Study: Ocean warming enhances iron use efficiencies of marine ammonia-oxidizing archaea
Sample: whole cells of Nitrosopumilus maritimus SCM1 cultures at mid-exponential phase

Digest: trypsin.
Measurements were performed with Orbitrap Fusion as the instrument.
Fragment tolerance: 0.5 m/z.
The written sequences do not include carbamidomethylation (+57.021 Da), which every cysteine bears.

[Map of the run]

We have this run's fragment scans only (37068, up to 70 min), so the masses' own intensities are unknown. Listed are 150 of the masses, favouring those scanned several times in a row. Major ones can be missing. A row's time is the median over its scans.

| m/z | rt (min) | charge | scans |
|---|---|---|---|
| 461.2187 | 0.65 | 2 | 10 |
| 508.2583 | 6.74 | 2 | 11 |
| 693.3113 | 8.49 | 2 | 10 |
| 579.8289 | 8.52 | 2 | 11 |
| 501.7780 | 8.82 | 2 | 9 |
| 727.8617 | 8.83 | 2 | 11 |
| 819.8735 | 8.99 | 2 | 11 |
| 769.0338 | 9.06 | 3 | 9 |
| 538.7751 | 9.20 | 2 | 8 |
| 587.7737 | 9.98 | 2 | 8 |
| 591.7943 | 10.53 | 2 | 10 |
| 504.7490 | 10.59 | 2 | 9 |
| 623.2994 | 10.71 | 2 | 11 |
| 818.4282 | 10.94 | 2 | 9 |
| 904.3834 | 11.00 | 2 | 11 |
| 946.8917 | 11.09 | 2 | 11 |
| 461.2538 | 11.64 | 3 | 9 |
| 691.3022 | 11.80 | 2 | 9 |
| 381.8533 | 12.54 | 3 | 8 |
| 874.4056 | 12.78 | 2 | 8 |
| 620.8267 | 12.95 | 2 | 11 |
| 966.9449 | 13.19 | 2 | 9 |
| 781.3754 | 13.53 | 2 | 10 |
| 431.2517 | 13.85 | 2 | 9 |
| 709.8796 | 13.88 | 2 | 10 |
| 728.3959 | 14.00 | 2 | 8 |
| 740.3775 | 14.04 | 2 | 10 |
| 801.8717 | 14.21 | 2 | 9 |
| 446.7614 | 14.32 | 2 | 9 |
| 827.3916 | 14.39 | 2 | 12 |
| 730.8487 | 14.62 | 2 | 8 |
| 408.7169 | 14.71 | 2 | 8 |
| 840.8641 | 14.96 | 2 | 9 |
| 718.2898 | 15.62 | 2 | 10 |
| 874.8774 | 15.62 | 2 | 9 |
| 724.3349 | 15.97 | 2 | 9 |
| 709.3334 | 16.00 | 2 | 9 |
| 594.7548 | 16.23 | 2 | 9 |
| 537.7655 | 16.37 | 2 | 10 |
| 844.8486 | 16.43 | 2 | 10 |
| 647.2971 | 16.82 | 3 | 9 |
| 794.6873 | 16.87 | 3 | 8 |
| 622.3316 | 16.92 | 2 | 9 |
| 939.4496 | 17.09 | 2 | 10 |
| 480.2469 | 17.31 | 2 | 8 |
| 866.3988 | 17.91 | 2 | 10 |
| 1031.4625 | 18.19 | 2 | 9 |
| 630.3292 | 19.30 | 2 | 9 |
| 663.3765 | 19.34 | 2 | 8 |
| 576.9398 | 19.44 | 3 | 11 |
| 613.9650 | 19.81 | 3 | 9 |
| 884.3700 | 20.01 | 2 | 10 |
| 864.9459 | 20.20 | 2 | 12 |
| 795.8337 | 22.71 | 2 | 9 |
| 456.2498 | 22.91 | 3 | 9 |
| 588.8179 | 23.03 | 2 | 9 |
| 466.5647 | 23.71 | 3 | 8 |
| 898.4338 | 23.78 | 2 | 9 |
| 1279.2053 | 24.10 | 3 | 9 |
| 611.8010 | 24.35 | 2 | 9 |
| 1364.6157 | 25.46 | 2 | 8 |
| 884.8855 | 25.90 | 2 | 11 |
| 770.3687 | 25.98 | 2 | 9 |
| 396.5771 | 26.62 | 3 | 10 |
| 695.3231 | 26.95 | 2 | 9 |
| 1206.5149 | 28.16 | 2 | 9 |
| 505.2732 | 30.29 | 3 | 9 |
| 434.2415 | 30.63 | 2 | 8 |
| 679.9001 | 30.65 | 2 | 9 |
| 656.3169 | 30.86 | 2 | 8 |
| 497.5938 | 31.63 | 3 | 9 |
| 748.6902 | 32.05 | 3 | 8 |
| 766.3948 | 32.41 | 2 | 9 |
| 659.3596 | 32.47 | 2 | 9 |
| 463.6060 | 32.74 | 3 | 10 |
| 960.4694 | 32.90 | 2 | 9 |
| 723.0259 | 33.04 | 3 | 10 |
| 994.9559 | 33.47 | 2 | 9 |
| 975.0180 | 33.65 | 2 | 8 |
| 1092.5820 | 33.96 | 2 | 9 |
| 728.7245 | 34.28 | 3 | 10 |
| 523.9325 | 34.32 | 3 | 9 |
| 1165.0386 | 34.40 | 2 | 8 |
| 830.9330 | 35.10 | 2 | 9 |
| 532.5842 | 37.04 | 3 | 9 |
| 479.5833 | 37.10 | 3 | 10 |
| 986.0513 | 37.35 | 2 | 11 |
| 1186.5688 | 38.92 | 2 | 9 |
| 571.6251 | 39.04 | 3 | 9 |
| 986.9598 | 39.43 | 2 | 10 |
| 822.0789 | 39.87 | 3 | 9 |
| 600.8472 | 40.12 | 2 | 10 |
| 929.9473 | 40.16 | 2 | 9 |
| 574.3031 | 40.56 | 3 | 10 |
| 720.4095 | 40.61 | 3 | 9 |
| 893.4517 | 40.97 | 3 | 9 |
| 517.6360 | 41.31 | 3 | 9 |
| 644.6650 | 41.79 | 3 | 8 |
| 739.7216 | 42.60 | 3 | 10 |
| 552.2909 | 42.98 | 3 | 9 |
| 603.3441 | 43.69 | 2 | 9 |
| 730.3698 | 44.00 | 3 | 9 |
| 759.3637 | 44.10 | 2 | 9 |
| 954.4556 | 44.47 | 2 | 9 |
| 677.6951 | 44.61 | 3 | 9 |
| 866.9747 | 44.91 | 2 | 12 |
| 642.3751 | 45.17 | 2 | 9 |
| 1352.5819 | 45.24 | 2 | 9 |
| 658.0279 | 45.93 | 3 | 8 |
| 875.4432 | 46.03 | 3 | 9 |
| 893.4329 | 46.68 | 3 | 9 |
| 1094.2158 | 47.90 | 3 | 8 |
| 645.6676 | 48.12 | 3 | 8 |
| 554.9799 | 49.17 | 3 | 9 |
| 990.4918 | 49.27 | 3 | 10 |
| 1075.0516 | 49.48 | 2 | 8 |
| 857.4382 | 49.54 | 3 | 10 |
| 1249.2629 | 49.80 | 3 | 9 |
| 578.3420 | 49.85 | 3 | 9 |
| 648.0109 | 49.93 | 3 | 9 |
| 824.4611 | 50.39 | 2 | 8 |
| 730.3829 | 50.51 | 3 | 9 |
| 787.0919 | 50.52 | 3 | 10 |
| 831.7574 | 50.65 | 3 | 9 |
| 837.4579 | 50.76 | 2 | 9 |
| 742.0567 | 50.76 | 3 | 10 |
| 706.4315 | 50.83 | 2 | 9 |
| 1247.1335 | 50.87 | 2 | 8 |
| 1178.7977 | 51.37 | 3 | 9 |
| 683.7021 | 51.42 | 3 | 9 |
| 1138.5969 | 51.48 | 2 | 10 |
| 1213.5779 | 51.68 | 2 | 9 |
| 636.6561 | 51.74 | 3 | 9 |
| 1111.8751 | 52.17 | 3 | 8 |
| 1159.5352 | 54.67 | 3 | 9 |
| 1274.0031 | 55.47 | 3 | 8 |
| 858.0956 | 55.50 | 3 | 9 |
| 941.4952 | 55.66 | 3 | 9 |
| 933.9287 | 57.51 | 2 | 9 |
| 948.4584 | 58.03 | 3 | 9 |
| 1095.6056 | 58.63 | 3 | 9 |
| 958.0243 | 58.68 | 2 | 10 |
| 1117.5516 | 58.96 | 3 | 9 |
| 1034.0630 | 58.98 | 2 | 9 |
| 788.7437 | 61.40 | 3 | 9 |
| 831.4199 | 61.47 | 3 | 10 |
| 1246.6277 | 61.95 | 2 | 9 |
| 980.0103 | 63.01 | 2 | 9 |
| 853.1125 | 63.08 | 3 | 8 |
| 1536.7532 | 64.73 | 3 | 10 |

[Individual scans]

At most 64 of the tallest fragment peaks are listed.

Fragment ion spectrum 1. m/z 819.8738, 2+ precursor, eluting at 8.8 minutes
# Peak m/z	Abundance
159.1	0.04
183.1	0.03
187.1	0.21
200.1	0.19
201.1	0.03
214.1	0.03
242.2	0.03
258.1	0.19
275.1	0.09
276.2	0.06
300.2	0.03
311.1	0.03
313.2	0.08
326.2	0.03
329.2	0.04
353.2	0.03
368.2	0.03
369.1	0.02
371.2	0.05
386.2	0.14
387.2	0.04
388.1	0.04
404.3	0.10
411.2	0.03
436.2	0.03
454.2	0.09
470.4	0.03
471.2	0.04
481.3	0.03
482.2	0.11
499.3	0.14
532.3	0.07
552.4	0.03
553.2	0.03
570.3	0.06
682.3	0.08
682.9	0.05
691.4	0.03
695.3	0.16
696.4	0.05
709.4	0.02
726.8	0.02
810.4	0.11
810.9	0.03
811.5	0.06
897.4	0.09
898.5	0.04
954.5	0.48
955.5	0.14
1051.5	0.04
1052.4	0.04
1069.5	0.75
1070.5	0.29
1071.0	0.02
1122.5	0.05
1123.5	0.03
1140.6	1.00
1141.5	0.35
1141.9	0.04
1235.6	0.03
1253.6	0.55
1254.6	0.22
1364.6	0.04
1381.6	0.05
Interpreted peaks:
  276.2 y2 +TR
  404.3 y3 +Q
  532.3 y4 +Q
  695.3 y5 +Y
  810.4 y6 +D
  897.4 y7 +S
  954.5 y8 +G
  1069.5 y9 +D
  1140.6 y10 +A
  1253.6 y11 +L
  1381.6 y12 +Q
  691.4 y12(2+)
  187.1 b2 +GE
  258.1 b3 +A
  386.2 b4 +Q
  499.3 b5 +L
  570.3 b6 +A
  1051.5 y9-H2O
  1052.4 y9-NH3
  1122.5 y10-H2O
  1364.6 y12-NH3
  368.2 b4-H2O
  481.3 b5-H2O
  482.2 b5-NH3
  552.4 b6-H2O
  553.2 b6-NH3
  159.1 a2
  471.2 a5
  810.9 parent-H2O(2+)
  696.4 y5 isotope
  898.5 y7 isotope
  955.5 y8 isotope
  1070.5 y9 isotope
  1141.5 y10 isotope
  1254.6 y11 isotope
Peptide: GEAQLADGSDYQQTR (confidence 99%)

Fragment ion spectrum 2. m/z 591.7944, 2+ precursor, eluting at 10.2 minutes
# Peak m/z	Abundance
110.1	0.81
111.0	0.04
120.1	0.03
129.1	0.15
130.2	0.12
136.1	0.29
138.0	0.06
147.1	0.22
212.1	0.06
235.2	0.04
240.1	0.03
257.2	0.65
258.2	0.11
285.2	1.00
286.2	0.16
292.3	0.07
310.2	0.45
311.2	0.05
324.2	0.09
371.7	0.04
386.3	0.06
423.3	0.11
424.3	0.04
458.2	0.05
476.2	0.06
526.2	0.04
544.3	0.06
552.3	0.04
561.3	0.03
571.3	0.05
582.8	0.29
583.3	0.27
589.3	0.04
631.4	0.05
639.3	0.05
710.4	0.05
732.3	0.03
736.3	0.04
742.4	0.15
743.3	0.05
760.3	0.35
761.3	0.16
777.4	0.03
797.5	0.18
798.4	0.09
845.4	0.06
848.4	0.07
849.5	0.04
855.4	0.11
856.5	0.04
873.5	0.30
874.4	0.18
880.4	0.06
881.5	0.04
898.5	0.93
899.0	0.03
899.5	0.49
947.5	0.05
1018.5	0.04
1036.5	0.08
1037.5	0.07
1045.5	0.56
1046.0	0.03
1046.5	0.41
Interpreted peaks:
  147.1 y1 +K
  310.2 y2 +Y
  423.3 y3 +I
  552.3 y4 +E
  639.3 y5 +S
  710.4 y6 +A
  797.5 y7 +S
  898.5 y8 +T
  1045.5 y9 +F
  285.2 b2 +HF
  386.3 b3 +T
  544.3 b5 +SA
  631.4 b6 +S
  760.3 b7 +E
  873.5 b8 +I
  1036.5 b9 +Y
  129.1 y1-H2O
  292.3 y2-H2O
  880.4 y8-H2O
  526.2 b5-H2O
  742.4 b7-H2O
  855.4 b8-H2O
  1018.5 b9-H2O
  257.2 a2
  845.4 a8
  582.8 parent-H2O(2+)
  120.1 imm. F
  136.1 imm. Y
  424.3 y3 isotope
  743.3 b7-H2O isotope
  761.3 b7 isotope
  798.4 y7 isotope
  856.5 b8-H2O isotope
  874.4 b8 isotope
Peptide: HFTSASEIYK (confidence 99%)

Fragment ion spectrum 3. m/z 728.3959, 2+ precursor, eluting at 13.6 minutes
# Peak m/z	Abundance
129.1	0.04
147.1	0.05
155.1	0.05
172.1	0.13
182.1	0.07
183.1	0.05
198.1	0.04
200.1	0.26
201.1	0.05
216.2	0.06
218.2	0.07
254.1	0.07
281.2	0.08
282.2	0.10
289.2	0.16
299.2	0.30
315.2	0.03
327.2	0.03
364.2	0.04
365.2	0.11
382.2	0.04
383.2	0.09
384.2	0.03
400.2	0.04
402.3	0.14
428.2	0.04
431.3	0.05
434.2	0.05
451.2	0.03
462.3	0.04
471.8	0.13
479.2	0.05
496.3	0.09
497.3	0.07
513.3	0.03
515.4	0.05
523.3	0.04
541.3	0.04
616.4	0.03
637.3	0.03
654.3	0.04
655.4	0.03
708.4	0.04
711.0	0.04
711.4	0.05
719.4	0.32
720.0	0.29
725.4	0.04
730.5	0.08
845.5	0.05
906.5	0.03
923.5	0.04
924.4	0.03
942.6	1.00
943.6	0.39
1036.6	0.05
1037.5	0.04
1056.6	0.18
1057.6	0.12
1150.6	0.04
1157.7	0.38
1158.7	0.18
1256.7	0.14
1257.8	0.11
Interpreted peaks:
  147.1 y1 +K
  218.2 y2 +A
  289.2 y3 +A
  402.3 y4 +I
  515.4 y5 +I
  616.4 y6 +T
  730.5 y7 +N
  845.5 y8 +D
  942.6 y9 +P
  471.8 y9(2+)
  1056.6 y10 +N
  1157.7 y11 +T
  1256.7 y12 +V
  200.1 b2 +QA
  299.2 b3 +V
  400.2 b4 +T
  129.1 y1-H2O
  182.1 b2-H2O
  281.2 b3-H2O
  282.2 b3-NH3
  382.2 b4-H2O
  383.2 b4-NH3
  496.3 b5-H2O
  708.4 b7-H2O
  923.5 b9-H2O
  1036.6 b10-H2O
  1150.6 b11-NH3
  172.1 a2
  719.4 parent-H2O(2+)
  943.6 y9 isotope
  1057.6 y10 isotope
  1158.7 y11 isotope
  1257.8 y12 isotope
Peptide: QAVTNPDNTIIAAK (confidence 99%)

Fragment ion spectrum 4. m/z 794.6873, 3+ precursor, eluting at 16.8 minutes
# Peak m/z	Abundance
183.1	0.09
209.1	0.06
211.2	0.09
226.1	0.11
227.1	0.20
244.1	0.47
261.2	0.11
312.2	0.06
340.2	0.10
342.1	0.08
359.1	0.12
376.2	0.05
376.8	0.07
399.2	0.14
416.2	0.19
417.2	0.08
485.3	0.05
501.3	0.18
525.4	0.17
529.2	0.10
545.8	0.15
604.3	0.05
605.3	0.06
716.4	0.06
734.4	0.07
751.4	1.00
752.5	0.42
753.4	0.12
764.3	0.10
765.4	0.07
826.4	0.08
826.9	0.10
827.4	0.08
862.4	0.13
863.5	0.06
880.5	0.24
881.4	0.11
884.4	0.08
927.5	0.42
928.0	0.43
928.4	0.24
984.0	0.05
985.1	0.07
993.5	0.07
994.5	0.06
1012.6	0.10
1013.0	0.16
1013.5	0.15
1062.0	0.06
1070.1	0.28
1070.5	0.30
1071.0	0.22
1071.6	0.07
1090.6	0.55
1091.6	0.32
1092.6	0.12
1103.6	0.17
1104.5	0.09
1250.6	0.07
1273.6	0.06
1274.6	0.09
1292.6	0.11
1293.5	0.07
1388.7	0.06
Interpreted peaks:
  261.2 y2 +NK
  525.4 y4 +TY
  751.4 y6 +PE
  376.2 y6(2+)
  880.5 y7 +E
  993.5 y8 +L
  1090.6 y9 +P
  545.8 y9(2+)
  1250.6 y10 +C
  826.4 y14(2+)
  927.5 y16(2+) +SD
  984.0 y17(2+) +I
  1012.6 y18(2+) +G
  1070.1 y19(2+) +D
  244.1 b2 +DQ
  359.1 b3 +D
  416.2 b4 +G
  529.2 b5 +I
  1292.6 b12
  862.4 y7-H2O
  226.1 b2-H2O
  227.1 b2-NH3
  342.1 b3-NH3
  399.2 b4-NH3
  1013.5 b10-H2O
  1274.6 b12-H2O
  501.3 a5
  752.5 y6 isotope
  881.4 y7 isotope
  1091.6 y9 isotope
  1293.5 b12 isotope
Peptide: DQDGISDGKDTCPLEPETYNK (confidence 99%)

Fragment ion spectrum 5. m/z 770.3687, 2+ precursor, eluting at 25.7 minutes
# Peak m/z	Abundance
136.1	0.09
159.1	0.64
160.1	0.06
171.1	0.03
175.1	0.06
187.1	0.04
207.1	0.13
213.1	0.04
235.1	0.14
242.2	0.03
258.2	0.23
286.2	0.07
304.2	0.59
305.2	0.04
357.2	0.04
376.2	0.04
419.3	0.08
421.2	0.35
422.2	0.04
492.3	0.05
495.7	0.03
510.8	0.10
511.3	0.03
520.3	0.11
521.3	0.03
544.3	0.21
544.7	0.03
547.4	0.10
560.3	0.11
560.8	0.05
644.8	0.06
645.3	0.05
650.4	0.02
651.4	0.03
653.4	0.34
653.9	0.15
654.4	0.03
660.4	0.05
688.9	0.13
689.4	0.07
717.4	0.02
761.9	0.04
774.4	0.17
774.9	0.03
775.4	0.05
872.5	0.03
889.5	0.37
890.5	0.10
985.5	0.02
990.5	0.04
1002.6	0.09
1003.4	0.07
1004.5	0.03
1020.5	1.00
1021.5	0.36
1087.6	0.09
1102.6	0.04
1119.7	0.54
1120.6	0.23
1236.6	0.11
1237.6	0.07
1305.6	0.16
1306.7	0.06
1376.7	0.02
Interpreted peaks:
  175.1 y1 +R
  304.2 y2 +E
  419.3 y3 +D
  547.4 y4 +K
  660.4 y5 +I
  774.4 y6 +N
  889.5 y7 +D
  1020.5 y8 +M
  510.8 y8(2+)
  1119.7 y9 +V
  560.3 y9(2+)
  1305.6 y10 +W
  653.4 y10(2+)
  1376.7 y11 +A
  688.9 y11(2+)
  235.1 b2 +YA
  421.2 b3 +W
  520.3 b4 +V
  651.4 b5 +M
  1236.6 b10
  286.2 y2-H2O
  872.5 y7-NH3
  1002.6 y8-H2O
  1102.6 y9-NH3
  207.1 a2
  492.3 a4
  159.1 imm. W
  422.2 b3 isotope
  521.3 b4 isotope
  890.5 y7 isotope
  1021.5 y8 isotope
  1120.6 y9 isotope
  1237.6 b10 isotope
  1306.7 y10 isotope
Peptide: YAWVMDNIKDER (confidence 99%)

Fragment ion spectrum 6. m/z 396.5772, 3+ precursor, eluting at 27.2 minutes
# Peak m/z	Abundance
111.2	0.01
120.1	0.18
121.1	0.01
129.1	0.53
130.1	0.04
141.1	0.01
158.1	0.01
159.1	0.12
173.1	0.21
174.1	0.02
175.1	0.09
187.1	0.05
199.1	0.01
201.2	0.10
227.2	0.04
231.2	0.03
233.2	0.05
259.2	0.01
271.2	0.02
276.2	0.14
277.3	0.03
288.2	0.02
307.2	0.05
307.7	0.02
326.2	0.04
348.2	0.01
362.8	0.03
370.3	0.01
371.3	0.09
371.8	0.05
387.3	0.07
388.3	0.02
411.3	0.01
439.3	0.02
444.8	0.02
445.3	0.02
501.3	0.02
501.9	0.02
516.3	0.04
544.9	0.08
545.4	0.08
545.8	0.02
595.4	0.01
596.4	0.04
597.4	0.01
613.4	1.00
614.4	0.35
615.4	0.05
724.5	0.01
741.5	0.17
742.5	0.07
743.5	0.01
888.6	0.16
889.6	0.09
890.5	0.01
Interpreted peaks:
  175.1 y1 +R
  387.3 y3 +VL
  516.3 y4 +E
  613.4 y5 +P
  307.2 y5(2+)
  741.5 y6 +K
  371.3 y6(2+)
  888.6 y7 +F
  544.9 y9(2+) +SL
  187.1 b2 +VS
  596.4 y5-NH3
  159.1 a2
  120.1 imm. F
  388.3 y3 isotope
  597.4 y5-NH3 isotope
  614.4 y5 isotope
  742.5 y6 isotope
  889.6 y7 isotope
Peptide: VSLFKPEVLR (confidence 99%)

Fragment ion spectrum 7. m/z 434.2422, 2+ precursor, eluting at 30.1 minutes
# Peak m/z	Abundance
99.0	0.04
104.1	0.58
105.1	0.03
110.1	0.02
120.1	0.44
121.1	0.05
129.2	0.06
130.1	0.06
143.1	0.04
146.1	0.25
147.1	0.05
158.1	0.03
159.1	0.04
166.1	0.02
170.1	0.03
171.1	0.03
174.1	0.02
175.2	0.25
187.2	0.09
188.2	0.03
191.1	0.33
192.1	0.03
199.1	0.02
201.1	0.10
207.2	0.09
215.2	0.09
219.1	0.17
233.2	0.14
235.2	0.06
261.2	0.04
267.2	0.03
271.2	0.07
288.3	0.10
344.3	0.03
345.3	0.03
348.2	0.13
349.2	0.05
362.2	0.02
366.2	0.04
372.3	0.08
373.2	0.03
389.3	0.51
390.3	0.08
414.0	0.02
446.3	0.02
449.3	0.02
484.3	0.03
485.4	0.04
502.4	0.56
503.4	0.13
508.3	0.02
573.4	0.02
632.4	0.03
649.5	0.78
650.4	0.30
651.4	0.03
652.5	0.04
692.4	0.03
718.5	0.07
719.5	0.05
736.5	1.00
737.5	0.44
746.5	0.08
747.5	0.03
Interpreted peaks:
  175.2 y1 +R
  288.3 y2 +L
  389.3 y3 +T
  502.4 y4 +I
  649.5 y5 +F
  736.5 y6 +S
  219.1 b2 +MS
  366.2 b3 +F
  158.1 y1-NH3
  271.2 y2-NH3
  372.3 y3-NH3
  484.3 y4-H2O
  485.4 y4-NH3
  632.4 y5-NH3
  718.5 y6-H2O
  201.1 b2-H2O
  348.2 b3-H2O
  191.1 a2
  120.1 imm. F
  390.3 y3 isotope
  503.4 y4 isotope
  650.4 y5 isotope
  737.5 y6 isotope
Peptide: MSFITLR (confidence 99%)

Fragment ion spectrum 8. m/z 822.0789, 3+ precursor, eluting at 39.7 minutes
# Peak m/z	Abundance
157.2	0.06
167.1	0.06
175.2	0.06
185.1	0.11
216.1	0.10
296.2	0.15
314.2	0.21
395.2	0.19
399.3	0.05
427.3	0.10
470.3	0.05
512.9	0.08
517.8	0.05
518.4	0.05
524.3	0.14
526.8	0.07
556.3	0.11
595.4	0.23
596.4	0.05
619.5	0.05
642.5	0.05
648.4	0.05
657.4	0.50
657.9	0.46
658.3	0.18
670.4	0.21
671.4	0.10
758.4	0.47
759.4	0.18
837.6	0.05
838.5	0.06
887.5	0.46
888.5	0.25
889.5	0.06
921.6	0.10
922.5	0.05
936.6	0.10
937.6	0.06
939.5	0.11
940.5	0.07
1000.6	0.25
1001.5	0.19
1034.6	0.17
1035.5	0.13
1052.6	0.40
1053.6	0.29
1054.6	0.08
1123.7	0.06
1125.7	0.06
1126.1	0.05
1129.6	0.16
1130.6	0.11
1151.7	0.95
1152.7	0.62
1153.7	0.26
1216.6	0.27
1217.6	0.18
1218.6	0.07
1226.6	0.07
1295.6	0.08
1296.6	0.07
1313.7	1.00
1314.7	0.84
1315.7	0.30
Interpreted peaks:
  175.2 y1 +R
  395.2 y3 +GY
  524.3 y4 +E
  595.4 y5 +A
  758.4 y6 +Y
  887.5 y7 +E
  1000.6 y8 +L
  1129.6 y9 +E
  1216.6 y10 +S
  1313.7 y11 +P
  657.4 y11(2+)
  216.1 b2 +SQ
  670.4 b6
  838.5 b8 +PA
  939.5 b9 +T
  470.3 b9(2+)
  1052.6 b10 +L
  526.8 b10(2+)
  1151.7 b11 +V
  157.2 y1-H2O
  1295.6 y11-H2O
  648.4 y11-H2O(2+)
  921.6 b9-H2O
  1034.6 b10-H2O
  642.5 a6
  596.4 y5 isotope
  671.4 b6 isotope
  759.4 y6 isotope
  888.5 y7 isotope
  940.5 b9 isotope
  1001.5 y8 isotope
  1035.5 b10-H2O isotope
  1053.6 b10 isotope
  1130.6 y9 isotope
  1152.7 b11 isotope
  1217.6 y10 isotope
  1314.7 y11 isotope
Peptide: SQGFIHPATLVPSELEYAEGYR (confidence 99%)

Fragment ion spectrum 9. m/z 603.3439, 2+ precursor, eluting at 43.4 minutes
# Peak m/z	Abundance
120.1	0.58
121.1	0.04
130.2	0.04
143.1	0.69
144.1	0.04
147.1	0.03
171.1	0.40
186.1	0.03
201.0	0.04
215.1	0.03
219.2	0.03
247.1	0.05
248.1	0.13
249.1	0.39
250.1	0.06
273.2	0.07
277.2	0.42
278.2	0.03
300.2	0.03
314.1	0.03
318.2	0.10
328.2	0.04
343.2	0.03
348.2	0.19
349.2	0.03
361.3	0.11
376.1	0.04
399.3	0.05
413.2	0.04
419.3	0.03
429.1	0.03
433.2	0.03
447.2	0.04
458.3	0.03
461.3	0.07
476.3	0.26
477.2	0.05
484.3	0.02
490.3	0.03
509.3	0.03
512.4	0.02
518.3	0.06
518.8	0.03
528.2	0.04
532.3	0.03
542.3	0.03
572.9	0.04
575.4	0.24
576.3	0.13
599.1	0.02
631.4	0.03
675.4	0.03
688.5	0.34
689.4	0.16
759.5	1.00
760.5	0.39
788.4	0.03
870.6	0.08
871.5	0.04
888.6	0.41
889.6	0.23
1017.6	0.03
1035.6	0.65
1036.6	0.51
Interpreted peaks:
  147.1 y1 +K
  248.1 y2 +T
  361.3 y3 +L
  476.3 y4 +D
  575.4 y5 +V
  688.5 y6 +L
  759.5 y7 +A
  888.6 y8 +E
  1035.6 y9 +F
  171.1 b2 +AV
  318.2 b3 +F
  447.2 b4 +E
  518.3 b5 +A
  631.4 b6 +L
  130.2 y1-NH3
  343.2 y3-H2O
  458.3 y4-H2O
  870.6 y8-H2O
  1017.6 y9-H2O
  300.2 b3-H2O
  429.1 b4-H2O
  143.1 a2
  419.3 a4
  490.3 a5
  120.1 imm. F
  477.2 y4 isotope
  689.4 y6 isotope
  760.5 y7 isotope
  889.6 y8 isotope
  1036.6 y9 isotope
Peptide: AVFEALVDLTK (confidence 99%)

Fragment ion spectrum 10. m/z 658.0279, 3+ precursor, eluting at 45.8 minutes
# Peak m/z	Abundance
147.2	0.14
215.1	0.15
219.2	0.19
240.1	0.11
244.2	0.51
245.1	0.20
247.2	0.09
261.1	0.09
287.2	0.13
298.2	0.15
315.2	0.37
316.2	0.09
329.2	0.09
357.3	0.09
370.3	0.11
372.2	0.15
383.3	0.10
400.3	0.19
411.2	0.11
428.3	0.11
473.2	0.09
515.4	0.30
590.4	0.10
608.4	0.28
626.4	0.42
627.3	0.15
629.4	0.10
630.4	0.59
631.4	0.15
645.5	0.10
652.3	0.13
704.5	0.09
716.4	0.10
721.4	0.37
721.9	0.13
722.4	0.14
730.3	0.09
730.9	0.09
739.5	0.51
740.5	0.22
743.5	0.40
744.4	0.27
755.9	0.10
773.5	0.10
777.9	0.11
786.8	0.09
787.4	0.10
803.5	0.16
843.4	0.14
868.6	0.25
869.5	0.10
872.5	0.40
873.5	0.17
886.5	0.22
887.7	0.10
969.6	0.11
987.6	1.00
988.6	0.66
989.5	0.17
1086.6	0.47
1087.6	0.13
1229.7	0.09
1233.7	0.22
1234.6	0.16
Interpreted peaks:
  147.2 y1 +K
  244.2 y2 +P
  315.2 y3 +A
  428.3 y4 +I
  515.4 y5 +S
  630.4 y6 +D
  743.5 y7 +I
  872.5 y8 +E
  987.6 y9 +D
  1086.6 y10 +V
  1233.7 y11 +F
  329.2 b3 +EKA
  626.4 b6 +PSI
  739.5 b7 +I
  370.3 b7(2+)
  886.5 b8 +F
  1229.7 b11 +VDE
  298.2 y3-NH3
  969.6 y9-H2O
  240.1 b2-H2O
  868.6 b8-H2O
  608.4 b6-H2O or y11-H2O(2+)
  721.4 b7-H2O or y13-H2O(2+)
  652.3 parent-H2O(3+)
  627.3 b6 isotope
  631.4 y6 isotope
  740.5 b7 isotope
  873.5 y8 isotope
  887.7 b8 isotope
  988.6 y9 isotope
  1087.6 y10 isotope
  1234.6 y11 isotope
Peptide: EKAPSIIFVDEIDSIAPK (confidence 99%)

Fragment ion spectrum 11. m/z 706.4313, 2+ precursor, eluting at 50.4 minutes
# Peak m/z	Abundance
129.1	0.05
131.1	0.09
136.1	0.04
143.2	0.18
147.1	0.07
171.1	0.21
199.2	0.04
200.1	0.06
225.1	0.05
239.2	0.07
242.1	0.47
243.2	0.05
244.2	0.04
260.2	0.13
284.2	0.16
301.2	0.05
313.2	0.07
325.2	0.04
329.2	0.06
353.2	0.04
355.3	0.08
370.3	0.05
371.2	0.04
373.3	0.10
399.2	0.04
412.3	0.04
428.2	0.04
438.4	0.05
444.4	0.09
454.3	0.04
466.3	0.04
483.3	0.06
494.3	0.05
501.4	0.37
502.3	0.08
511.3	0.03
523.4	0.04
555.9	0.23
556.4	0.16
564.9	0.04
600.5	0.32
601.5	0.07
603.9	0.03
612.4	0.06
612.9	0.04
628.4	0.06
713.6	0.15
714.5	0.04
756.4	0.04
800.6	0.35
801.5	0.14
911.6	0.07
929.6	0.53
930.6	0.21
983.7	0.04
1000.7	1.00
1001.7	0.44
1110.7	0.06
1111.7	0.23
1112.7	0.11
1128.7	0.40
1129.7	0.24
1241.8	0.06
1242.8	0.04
Interpreted peaks:
  147.1 y1 +K
  260.2 y2 +L
  373.3 y3 +I
  444.4 y4 +A
  501.4 y5 +G
  600.5 y6 +V
  713.6 y7 +L
  800.6 y8 +S
  929.6 y9 +E
  1000.7 y10 +A
  1128.7 y11 +Q
  564.9 y11(2+)
  1241.8 y12 +I
  171.1 b2 +GI
  284.2 b3 +I
  412.3 b4 +Q
  483.3 b5 +A
  612.4 b6 +E
  129.1 y1-H2O
  242.1 y2-H2O
  355.3 y3-H2O
  983.7 y10-NH3
  1110.7 y11-H2O
  1111.7 y11-NH3
  555.9 y11-H2O(2+)
  466.3 b5-NH3
  143.2 a2
  502.3 y5 isotope
  601.5 y6 isotope
  714.5 y7 isotope
  801.5 y8 isotope
  930.6 y9 isotope
  1001.7 y10 isotope
  1112.7 y11-NH3 isotope
  1129.7 y11 isotope
  1242.8 y12 isotope
Peptide: GIIQAESLVGAILK (confidence 99%)

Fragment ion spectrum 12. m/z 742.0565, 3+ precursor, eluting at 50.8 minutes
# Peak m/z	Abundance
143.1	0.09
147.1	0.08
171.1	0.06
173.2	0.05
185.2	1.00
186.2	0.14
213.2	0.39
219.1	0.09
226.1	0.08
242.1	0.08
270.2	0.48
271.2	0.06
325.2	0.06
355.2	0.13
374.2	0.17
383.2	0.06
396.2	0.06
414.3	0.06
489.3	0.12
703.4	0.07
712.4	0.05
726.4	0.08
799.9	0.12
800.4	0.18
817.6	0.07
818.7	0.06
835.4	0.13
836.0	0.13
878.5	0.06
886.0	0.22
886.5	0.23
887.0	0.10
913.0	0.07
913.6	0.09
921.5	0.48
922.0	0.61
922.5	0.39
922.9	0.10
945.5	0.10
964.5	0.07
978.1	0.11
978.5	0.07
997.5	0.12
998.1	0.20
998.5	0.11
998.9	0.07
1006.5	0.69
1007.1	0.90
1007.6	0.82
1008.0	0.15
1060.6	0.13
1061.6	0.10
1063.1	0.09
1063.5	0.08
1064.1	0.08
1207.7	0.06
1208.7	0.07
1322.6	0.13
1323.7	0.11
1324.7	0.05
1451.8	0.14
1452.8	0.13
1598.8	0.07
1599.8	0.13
Interpreted peaks:
  147.1 y1 +K
  374.2 y3 +NL
  489.3 y4 +D
  703.4 y6 +TL
  817.6 y7 +N
  945.5 y8 +K
  1060.6 y9 +D
  1207.7 y10 +F
  1322.6 y11 +D
  1451.8 y12 +E
  726.4 y12(2+)
  1598.8 y13 +F
  799.9 y13(2+)
  835.4 y14(2+) +A
  886.0 y15(2+) +T
  921.5 y16(2+) +A
  978.1 y17(2+) +I
  1006.5 y18(2+) +G
  1063.1 y19(2+) +I
  213.2 b2 +VI
  270.2 b3 +G
  383.2 b4 +I
  997.5 y18-H2O(2+)
  185.2 a2
  355.2 a4
  242.1 a3 or y2-H2O
  1061.6 y9 isotope
  1323.7 y11 isotope
  1452.8 y12 isotope
Peptide: VIGIATAFEDFDKNTLDNLK (confidence 99%)

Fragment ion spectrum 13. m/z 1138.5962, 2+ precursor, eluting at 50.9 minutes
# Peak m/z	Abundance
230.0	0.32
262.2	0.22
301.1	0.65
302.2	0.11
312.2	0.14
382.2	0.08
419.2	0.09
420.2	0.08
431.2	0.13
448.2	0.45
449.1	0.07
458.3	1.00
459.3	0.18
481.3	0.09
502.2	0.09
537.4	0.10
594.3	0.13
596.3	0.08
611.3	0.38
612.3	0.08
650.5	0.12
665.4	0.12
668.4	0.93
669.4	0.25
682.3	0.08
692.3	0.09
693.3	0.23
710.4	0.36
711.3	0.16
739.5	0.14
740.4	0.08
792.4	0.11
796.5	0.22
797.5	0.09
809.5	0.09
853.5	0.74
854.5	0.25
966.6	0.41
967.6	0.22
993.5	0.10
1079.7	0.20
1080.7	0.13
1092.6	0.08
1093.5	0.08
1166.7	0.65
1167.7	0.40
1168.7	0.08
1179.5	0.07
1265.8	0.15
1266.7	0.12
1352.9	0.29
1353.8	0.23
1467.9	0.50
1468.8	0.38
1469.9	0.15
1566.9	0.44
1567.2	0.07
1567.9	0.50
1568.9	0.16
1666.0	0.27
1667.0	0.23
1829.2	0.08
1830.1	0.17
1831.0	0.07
Interpreted peaks:
  262.2 y2 +DK
  458.3 y4 +PV
  668.4 y6 +PL
  739.5 y7 +A
  796.5 y8 +G
  853.5 y9 +G
  966.6 y10 +L
  1079.7 y11 +L
  1166.7 y12 +S
  1265.8 y13 +V
  1352.9 y14 +S
  1467.9 y15 +D
  1566.9 y16 +V
  1666.0 y17 +V
  1829.2 y18 +Y
  230.0 b2 +ND
  301.1 b3 +A
  448.2 b4 +F
  611.3 b5 +Y
  710.4 b6 +V
  809.5 b7 +V
  650.5 y6-H2O
  431.2 b4-NH3
  594.3 b5-NH3
  692.3 b6-H2O
  693.3 b6-NH3
  792.4 b7-NH3
  993.5 b9-H2O
  1092.6 b10-H2O
  1093.5 b10-NH3
  1179.5 b11-H2O
  682.3 a6
  449.1 b4 isotope
  459.3 y4 isotope
  612.3 b5 isotope
  669.4 y6 isotope
  711.3 b6 isotope
  740.4 y7 isotope
  797.5 y8 isotope
  854.5 y9 isotope
  967.6 y10 isotope
  1080.7 y11 isotope
  1167.7 y12 isotope
  1266.7 y13 isotope
  1353.8 y14 isotope
  1468.8 y15 isotope
  1667.0 y17 isotope
Peptide: NDAFYVVDSVSLLGGAPLPVDK (confidence 99%)

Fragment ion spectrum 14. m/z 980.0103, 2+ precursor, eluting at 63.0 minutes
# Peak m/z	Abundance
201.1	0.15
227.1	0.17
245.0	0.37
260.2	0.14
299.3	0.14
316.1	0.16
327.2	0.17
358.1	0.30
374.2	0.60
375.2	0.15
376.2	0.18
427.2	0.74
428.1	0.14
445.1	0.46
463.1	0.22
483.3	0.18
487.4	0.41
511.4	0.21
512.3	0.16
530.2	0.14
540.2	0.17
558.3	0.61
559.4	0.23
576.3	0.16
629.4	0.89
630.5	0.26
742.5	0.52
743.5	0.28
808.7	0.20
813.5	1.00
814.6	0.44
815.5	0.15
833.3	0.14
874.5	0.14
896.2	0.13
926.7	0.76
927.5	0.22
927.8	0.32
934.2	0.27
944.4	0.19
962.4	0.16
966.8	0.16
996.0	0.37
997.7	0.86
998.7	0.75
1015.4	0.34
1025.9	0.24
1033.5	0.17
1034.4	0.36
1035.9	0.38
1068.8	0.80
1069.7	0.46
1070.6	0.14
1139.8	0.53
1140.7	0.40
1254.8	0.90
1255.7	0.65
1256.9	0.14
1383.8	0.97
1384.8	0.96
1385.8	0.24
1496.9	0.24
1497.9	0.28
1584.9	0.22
Interpreted peaks:
  260.2 y2 +LK
  374.2 y3 +N
  487.4 y4 +I
  558.3 y5 +A
  629.4 y6 +A
  742.5 y7 +I
  813.5 y8 +A
  926.7 y9 +L
  997.7 y10 +A
  1068.8 y11 +A
  1139.8 y12 +A
  1254.8 y13 +D
  1383.8 y14 +E
  1496.9 y15 +L
  245.0 b2 +ED
  376.2 b3 +M
  463.1 b4 +S
  576.3 b5 +L
  962.4 b9
  1033.5 b10 +A
  227.1 b2-H2O
  358.1 b3-H2O
  445.1 b4-H2O
  944.4 b9-H2O
  375.2 y3 isotope
  559.4 y5 isotope
  630.5 y6 isotope
  743.5 y7 isotope
  814.6 y8 isotope
  927.5 y9 isotope
  1069.7 y11 isotope
  1140.7 y12 isotope
  1255.7 y13 isotope
  1384.8 y14 isotope
Peptide: EDMSLEDAAALAIAAINLK (confidence 99%)

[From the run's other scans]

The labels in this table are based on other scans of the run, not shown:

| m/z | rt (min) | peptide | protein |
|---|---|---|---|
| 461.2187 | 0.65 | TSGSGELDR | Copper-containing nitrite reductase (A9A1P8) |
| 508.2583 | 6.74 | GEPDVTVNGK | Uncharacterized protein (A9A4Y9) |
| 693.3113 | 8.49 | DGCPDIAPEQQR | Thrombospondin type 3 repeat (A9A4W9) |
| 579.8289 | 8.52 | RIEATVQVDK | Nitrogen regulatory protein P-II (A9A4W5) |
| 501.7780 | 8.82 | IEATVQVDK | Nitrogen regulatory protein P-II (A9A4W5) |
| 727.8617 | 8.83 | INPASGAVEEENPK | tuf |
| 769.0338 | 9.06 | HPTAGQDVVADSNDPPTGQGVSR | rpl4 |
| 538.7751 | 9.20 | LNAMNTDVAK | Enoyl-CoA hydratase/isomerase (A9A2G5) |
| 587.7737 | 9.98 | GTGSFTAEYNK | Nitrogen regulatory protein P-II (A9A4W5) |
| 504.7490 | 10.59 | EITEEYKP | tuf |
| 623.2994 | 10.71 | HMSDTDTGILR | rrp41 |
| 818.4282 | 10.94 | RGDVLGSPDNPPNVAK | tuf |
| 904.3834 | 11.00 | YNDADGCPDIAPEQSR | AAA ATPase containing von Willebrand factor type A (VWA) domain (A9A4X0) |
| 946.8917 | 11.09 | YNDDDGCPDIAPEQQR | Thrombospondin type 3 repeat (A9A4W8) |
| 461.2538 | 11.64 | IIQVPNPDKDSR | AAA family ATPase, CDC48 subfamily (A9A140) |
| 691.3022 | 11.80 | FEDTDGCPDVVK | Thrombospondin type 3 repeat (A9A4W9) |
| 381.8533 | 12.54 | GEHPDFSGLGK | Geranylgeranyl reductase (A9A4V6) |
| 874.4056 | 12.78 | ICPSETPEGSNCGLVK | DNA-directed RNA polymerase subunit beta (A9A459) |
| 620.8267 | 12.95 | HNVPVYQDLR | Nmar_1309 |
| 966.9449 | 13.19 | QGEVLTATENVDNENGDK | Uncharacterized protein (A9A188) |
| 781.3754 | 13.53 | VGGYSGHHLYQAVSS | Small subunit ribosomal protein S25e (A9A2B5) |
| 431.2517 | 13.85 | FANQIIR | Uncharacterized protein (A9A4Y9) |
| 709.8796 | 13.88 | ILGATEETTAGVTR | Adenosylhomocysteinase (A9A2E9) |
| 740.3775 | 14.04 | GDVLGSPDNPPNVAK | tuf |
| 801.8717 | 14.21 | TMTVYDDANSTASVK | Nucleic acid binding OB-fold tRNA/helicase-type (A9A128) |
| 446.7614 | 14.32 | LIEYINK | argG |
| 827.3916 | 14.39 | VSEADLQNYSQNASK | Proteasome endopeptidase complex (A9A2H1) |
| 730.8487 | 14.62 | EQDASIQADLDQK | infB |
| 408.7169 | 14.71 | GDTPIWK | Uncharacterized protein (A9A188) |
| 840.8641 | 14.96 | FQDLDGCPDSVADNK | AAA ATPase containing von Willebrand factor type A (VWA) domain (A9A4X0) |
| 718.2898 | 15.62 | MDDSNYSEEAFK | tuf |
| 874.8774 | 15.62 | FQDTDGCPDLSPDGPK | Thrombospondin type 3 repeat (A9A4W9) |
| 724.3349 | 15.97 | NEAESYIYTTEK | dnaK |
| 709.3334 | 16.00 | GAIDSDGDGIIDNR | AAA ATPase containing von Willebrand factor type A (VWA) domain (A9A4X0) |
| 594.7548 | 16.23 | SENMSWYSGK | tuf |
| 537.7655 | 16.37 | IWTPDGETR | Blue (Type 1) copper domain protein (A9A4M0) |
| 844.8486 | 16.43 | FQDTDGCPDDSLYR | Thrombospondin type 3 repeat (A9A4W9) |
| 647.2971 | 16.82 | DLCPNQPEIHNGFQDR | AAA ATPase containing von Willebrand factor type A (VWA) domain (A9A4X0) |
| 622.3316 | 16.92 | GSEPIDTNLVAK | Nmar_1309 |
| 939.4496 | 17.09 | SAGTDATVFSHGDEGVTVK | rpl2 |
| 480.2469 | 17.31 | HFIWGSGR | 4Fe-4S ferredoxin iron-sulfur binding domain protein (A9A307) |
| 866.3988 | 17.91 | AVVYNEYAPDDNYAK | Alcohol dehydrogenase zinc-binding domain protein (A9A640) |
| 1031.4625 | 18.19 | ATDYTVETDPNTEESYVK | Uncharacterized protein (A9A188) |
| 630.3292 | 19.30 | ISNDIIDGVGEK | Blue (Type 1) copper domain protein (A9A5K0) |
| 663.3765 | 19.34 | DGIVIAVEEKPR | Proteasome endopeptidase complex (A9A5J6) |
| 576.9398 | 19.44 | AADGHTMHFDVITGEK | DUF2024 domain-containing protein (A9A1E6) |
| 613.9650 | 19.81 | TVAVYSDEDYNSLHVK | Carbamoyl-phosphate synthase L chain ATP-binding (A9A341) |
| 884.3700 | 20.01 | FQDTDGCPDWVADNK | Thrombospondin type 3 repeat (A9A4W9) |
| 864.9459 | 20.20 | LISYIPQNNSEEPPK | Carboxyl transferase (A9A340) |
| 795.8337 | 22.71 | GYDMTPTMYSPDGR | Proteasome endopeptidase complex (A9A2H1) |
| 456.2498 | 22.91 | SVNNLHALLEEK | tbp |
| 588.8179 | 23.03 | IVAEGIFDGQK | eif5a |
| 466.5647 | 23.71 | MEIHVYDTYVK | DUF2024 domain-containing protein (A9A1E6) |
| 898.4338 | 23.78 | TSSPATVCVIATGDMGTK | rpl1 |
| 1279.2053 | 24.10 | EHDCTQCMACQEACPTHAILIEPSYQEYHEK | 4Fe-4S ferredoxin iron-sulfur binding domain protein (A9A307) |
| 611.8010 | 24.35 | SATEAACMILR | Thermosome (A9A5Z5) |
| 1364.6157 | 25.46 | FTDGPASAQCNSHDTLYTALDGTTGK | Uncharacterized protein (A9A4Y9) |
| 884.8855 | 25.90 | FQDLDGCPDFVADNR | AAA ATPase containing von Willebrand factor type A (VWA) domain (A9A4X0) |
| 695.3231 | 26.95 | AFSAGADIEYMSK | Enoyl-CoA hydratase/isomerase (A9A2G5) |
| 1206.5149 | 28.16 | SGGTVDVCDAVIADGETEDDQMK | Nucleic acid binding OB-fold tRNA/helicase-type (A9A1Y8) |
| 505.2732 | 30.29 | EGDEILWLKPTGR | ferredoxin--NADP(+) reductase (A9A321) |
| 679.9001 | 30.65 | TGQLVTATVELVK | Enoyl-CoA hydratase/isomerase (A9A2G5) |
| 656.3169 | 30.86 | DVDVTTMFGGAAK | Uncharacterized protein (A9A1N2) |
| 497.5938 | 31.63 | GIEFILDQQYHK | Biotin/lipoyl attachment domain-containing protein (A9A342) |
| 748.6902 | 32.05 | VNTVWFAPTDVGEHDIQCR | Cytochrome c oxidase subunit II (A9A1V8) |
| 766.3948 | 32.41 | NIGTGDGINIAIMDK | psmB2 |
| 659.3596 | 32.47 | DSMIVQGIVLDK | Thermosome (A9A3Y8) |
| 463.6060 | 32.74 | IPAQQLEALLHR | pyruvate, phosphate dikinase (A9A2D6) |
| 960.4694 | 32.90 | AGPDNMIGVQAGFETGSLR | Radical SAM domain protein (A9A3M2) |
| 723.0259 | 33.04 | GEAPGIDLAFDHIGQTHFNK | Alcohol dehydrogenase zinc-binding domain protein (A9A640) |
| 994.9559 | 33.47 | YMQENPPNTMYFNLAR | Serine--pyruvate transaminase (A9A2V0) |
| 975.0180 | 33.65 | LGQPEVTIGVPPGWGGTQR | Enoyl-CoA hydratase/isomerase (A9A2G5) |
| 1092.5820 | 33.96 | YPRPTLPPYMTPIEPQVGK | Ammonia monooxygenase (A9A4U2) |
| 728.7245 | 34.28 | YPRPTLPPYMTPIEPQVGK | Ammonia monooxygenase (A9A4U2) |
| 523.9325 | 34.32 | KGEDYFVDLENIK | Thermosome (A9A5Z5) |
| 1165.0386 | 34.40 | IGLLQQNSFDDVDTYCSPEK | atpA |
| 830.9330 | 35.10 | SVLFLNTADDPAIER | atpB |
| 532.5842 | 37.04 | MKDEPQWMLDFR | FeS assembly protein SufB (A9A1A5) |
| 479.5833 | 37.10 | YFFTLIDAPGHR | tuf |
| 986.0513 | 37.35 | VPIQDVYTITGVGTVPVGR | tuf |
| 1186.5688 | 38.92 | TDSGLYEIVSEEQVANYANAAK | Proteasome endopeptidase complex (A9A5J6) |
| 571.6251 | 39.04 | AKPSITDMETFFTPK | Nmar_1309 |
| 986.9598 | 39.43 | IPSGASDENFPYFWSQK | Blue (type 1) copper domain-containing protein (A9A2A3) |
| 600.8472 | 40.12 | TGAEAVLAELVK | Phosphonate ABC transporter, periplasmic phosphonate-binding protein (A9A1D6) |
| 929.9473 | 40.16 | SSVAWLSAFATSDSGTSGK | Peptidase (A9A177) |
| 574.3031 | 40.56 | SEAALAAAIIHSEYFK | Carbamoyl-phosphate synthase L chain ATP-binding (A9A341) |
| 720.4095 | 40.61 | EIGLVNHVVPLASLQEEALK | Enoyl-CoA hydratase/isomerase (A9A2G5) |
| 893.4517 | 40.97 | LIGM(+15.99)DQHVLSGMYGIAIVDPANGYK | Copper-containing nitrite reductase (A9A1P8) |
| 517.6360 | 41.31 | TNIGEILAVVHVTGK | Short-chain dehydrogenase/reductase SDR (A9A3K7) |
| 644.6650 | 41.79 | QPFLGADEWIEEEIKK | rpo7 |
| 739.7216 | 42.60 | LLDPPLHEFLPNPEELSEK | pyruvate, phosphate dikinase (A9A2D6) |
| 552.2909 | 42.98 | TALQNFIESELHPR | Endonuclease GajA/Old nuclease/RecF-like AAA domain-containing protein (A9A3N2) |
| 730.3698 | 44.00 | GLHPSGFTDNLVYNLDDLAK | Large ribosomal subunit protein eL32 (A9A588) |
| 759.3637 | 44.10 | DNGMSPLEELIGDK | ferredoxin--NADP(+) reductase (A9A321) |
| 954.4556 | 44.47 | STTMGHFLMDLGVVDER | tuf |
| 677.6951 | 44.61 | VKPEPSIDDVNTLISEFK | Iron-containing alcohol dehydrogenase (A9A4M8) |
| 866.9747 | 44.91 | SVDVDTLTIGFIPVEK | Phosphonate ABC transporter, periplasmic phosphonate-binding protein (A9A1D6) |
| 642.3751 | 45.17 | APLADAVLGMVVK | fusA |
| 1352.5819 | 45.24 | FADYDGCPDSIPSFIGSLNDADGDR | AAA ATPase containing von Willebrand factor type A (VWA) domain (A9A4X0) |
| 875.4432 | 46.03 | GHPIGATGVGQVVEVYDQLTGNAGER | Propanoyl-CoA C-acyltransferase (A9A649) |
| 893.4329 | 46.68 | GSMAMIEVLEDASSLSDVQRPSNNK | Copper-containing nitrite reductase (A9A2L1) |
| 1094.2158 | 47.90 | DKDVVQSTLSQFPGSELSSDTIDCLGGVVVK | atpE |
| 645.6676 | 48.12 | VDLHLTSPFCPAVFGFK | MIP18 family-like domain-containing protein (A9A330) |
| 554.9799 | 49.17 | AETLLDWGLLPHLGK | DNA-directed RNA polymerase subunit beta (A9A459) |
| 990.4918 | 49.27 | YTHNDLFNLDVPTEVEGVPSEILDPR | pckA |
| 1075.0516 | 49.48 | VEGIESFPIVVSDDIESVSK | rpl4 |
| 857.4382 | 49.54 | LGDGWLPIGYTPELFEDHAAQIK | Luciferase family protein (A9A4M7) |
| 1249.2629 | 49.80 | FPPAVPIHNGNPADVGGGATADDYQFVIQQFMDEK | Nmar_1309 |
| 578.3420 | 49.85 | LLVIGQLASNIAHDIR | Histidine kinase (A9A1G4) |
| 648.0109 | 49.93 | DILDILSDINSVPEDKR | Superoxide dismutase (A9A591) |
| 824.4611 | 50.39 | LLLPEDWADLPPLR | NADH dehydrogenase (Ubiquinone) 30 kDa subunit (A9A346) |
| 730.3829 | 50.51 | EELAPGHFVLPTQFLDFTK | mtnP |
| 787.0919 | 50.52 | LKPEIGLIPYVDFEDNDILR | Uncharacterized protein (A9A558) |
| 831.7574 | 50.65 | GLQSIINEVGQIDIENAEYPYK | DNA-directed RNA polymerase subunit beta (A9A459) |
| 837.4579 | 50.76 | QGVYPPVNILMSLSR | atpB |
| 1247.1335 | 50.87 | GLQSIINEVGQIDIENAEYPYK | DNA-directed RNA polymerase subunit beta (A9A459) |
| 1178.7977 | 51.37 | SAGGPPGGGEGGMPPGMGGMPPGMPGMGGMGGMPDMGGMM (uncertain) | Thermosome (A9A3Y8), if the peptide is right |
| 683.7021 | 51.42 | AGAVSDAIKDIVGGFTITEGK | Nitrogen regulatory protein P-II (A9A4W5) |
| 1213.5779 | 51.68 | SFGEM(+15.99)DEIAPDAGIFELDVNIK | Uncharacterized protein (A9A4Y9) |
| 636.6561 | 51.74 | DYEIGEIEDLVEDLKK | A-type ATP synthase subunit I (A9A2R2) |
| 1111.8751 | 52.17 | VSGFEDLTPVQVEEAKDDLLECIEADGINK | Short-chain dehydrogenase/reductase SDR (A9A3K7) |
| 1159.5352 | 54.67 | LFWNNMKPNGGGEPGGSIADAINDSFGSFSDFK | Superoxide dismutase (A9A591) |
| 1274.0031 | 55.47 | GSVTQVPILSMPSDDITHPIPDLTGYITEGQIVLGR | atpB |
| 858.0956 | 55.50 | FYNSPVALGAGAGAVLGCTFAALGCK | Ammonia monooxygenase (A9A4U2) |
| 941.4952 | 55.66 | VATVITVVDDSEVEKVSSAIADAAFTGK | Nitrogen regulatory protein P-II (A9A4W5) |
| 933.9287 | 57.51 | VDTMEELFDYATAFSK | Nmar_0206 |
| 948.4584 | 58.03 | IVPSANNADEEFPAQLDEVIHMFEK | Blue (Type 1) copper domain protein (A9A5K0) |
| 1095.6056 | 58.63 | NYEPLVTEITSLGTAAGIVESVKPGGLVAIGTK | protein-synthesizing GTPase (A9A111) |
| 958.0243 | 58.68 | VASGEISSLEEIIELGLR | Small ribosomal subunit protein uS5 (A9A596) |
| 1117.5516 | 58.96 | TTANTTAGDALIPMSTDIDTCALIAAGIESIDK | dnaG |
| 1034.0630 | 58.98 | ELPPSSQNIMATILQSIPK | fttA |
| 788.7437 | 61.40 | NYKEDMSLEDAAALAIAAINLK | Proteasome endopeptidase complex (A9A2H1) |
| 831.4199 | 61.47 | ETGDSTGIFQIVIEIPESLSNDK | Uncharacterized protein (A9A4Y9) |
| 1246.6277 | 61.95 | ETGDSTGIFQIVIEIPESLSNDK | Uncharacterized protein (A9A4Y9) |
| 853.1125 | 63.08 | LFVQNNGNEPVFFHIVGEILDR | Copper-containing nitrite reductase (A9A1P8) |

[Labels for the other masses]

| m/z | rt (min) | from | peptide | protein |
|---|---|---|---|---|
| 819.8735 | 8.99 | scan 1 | GEAQLADGSDYQQTR | Uncharacterized protein (A9A394) |
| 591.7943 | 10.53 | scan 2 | HFTSASEIYK | radA |
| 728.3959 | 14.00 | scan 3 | QAVTNPDNTIIAAK | dnaK |
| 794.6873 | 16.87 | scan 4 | DQDGISDGKDTCPLEPETYNK | Thrombospondin type 3 repeat (A9A4W9) |
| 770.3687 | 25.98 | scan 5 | YAWVMDNIKDER | tuf |
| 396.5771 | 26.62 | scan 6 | VSLFKPEVLR | Luciferase family protein (A9A4M7) |
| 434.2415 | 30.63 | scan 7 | MSFITLR | aspS |
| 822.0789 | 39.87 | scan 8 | SQGFIHPATLVPSELEYAEGYR | fbp |
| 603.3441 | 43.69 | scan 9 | AVFEALVDLTK | pyruvate, phosphate dikinase (A9A2D6) |
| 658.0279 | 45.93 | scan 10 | EKAPSIIFVDEIDSIAPK | AAA family ATPase, CDC48 subfamily (A9A140) |
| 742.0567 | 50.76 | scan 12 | VIGIATAFEDFDKNTLDNLK | Alkyl hydroperoxide reductase/ Thiol specific antioxidant/ Mal allergen (A9A1G9) |
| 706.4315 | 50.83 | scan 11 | GIIQAESLVGAILK | Prephenate dehydrogenase (A9A228) |
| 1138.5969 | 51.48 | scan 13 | NDAFYVVDSVSLLGGAPLPVDK | Serine--pyruvate transaminase (A9A2V0) |
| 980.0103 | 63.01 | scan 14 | EDMSLEDAAALAIAAINLK | Proteasome endopeptidase complex (A9A2H1) |
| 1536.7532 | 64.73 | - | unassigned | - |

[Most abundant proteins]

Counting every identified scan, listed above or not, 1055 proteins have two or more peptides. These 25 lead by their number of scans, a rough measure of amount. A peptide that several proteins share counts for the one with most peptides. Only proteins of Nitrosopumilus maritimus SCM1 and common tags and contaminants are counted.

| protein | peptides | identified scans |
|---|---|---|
| Uncharacterized protein (Nmar_1547, A9A4Y9) | 38 | 3010 |
| Elongation factor 1-alpha (tuf, A9A3J8) | 29 | 807 |
| Alcohol dehydrogenase zinc-binding domain protein (Nmar_1622, A9A640) | 27 | 578 |
| Multifunctional fusion protein (rpo1C, A9A460) | 72 | 390 |
| PEFG-CTERM sorting domain-containing protein (Nmar_0344, A9A456) | 8 | 365 |
| DNA-directed RNA polymerase subunit beta (Nmar_0347, A9A459) | 65 | 359 |
| PEFG-CTERM sorting domain-containing protein (Nmar_0345, A9A457) | 5 | 341 |
| Copper-containing nitrite reductase (Nmar_1667, A9A1P8) | 13 | 337 |
| Elongation factor 2 (fusA, A9A4F5) | 47 | 311 |
| Thermosome (Nmar_1577, A9A5Z5) | 42 | 308 |
| Serine--pyruvate transaminase (Nmar_1731, A9A2V0) | 22 | 300 |
| AAA family ATPase, CDC48 subfamily (Nmar_0101, A9A140) | 51 | 257 |
| pyruvate, phosphate dikinase (Nmar_0951, A9A2D6) | 45 | 247 |
| A-type ATP synthase subunit A (atpA, A9A2R0) | 34 | 239 |
| AAA ATPase containing von Willebrand factor type A (VWA) domain (Nmar_1528, A9A4X0) | 31 | 233 |
| Copper-containing nitrite reductase (Nmar_1354, A9A2L1) | 9 | 231 |
| 3-hydroxypropionate--CoA ligase [ADP-forming] (Nmar_1309, A9A2G6) | 38 | 230 |
| Short-chain dehydrogenase/reductase SDR (Nmar_1043, A9A3K7) | 35 | 212 |
| Ammonia monooxygenase, subunit B (Nmar_1503, A9A4U5) | 5 | 212 |
| Thermosome (Nmar_1792, A9A3Y8) | 33 | 203 |
| Carbamoyl-phosphate synthase L chain ATP-binding (Nmar_0273, A9A341) | 29 | 201 |
| Enoyl-CoA hydratase/isomerase (Nmar_1308, A9A2G5) | 16 | 201 |
| A-type ATP synthase subunit B (atpB, A9A2Q9) | 23 | 198 |
| Iron-containing alcohol dehydrogenase (Nmar_1110, A9A4M8) | 13 | 196 |
| Glutamate dehydrogenase (Nmar_1312, A9A2G9) | 28 | 188 |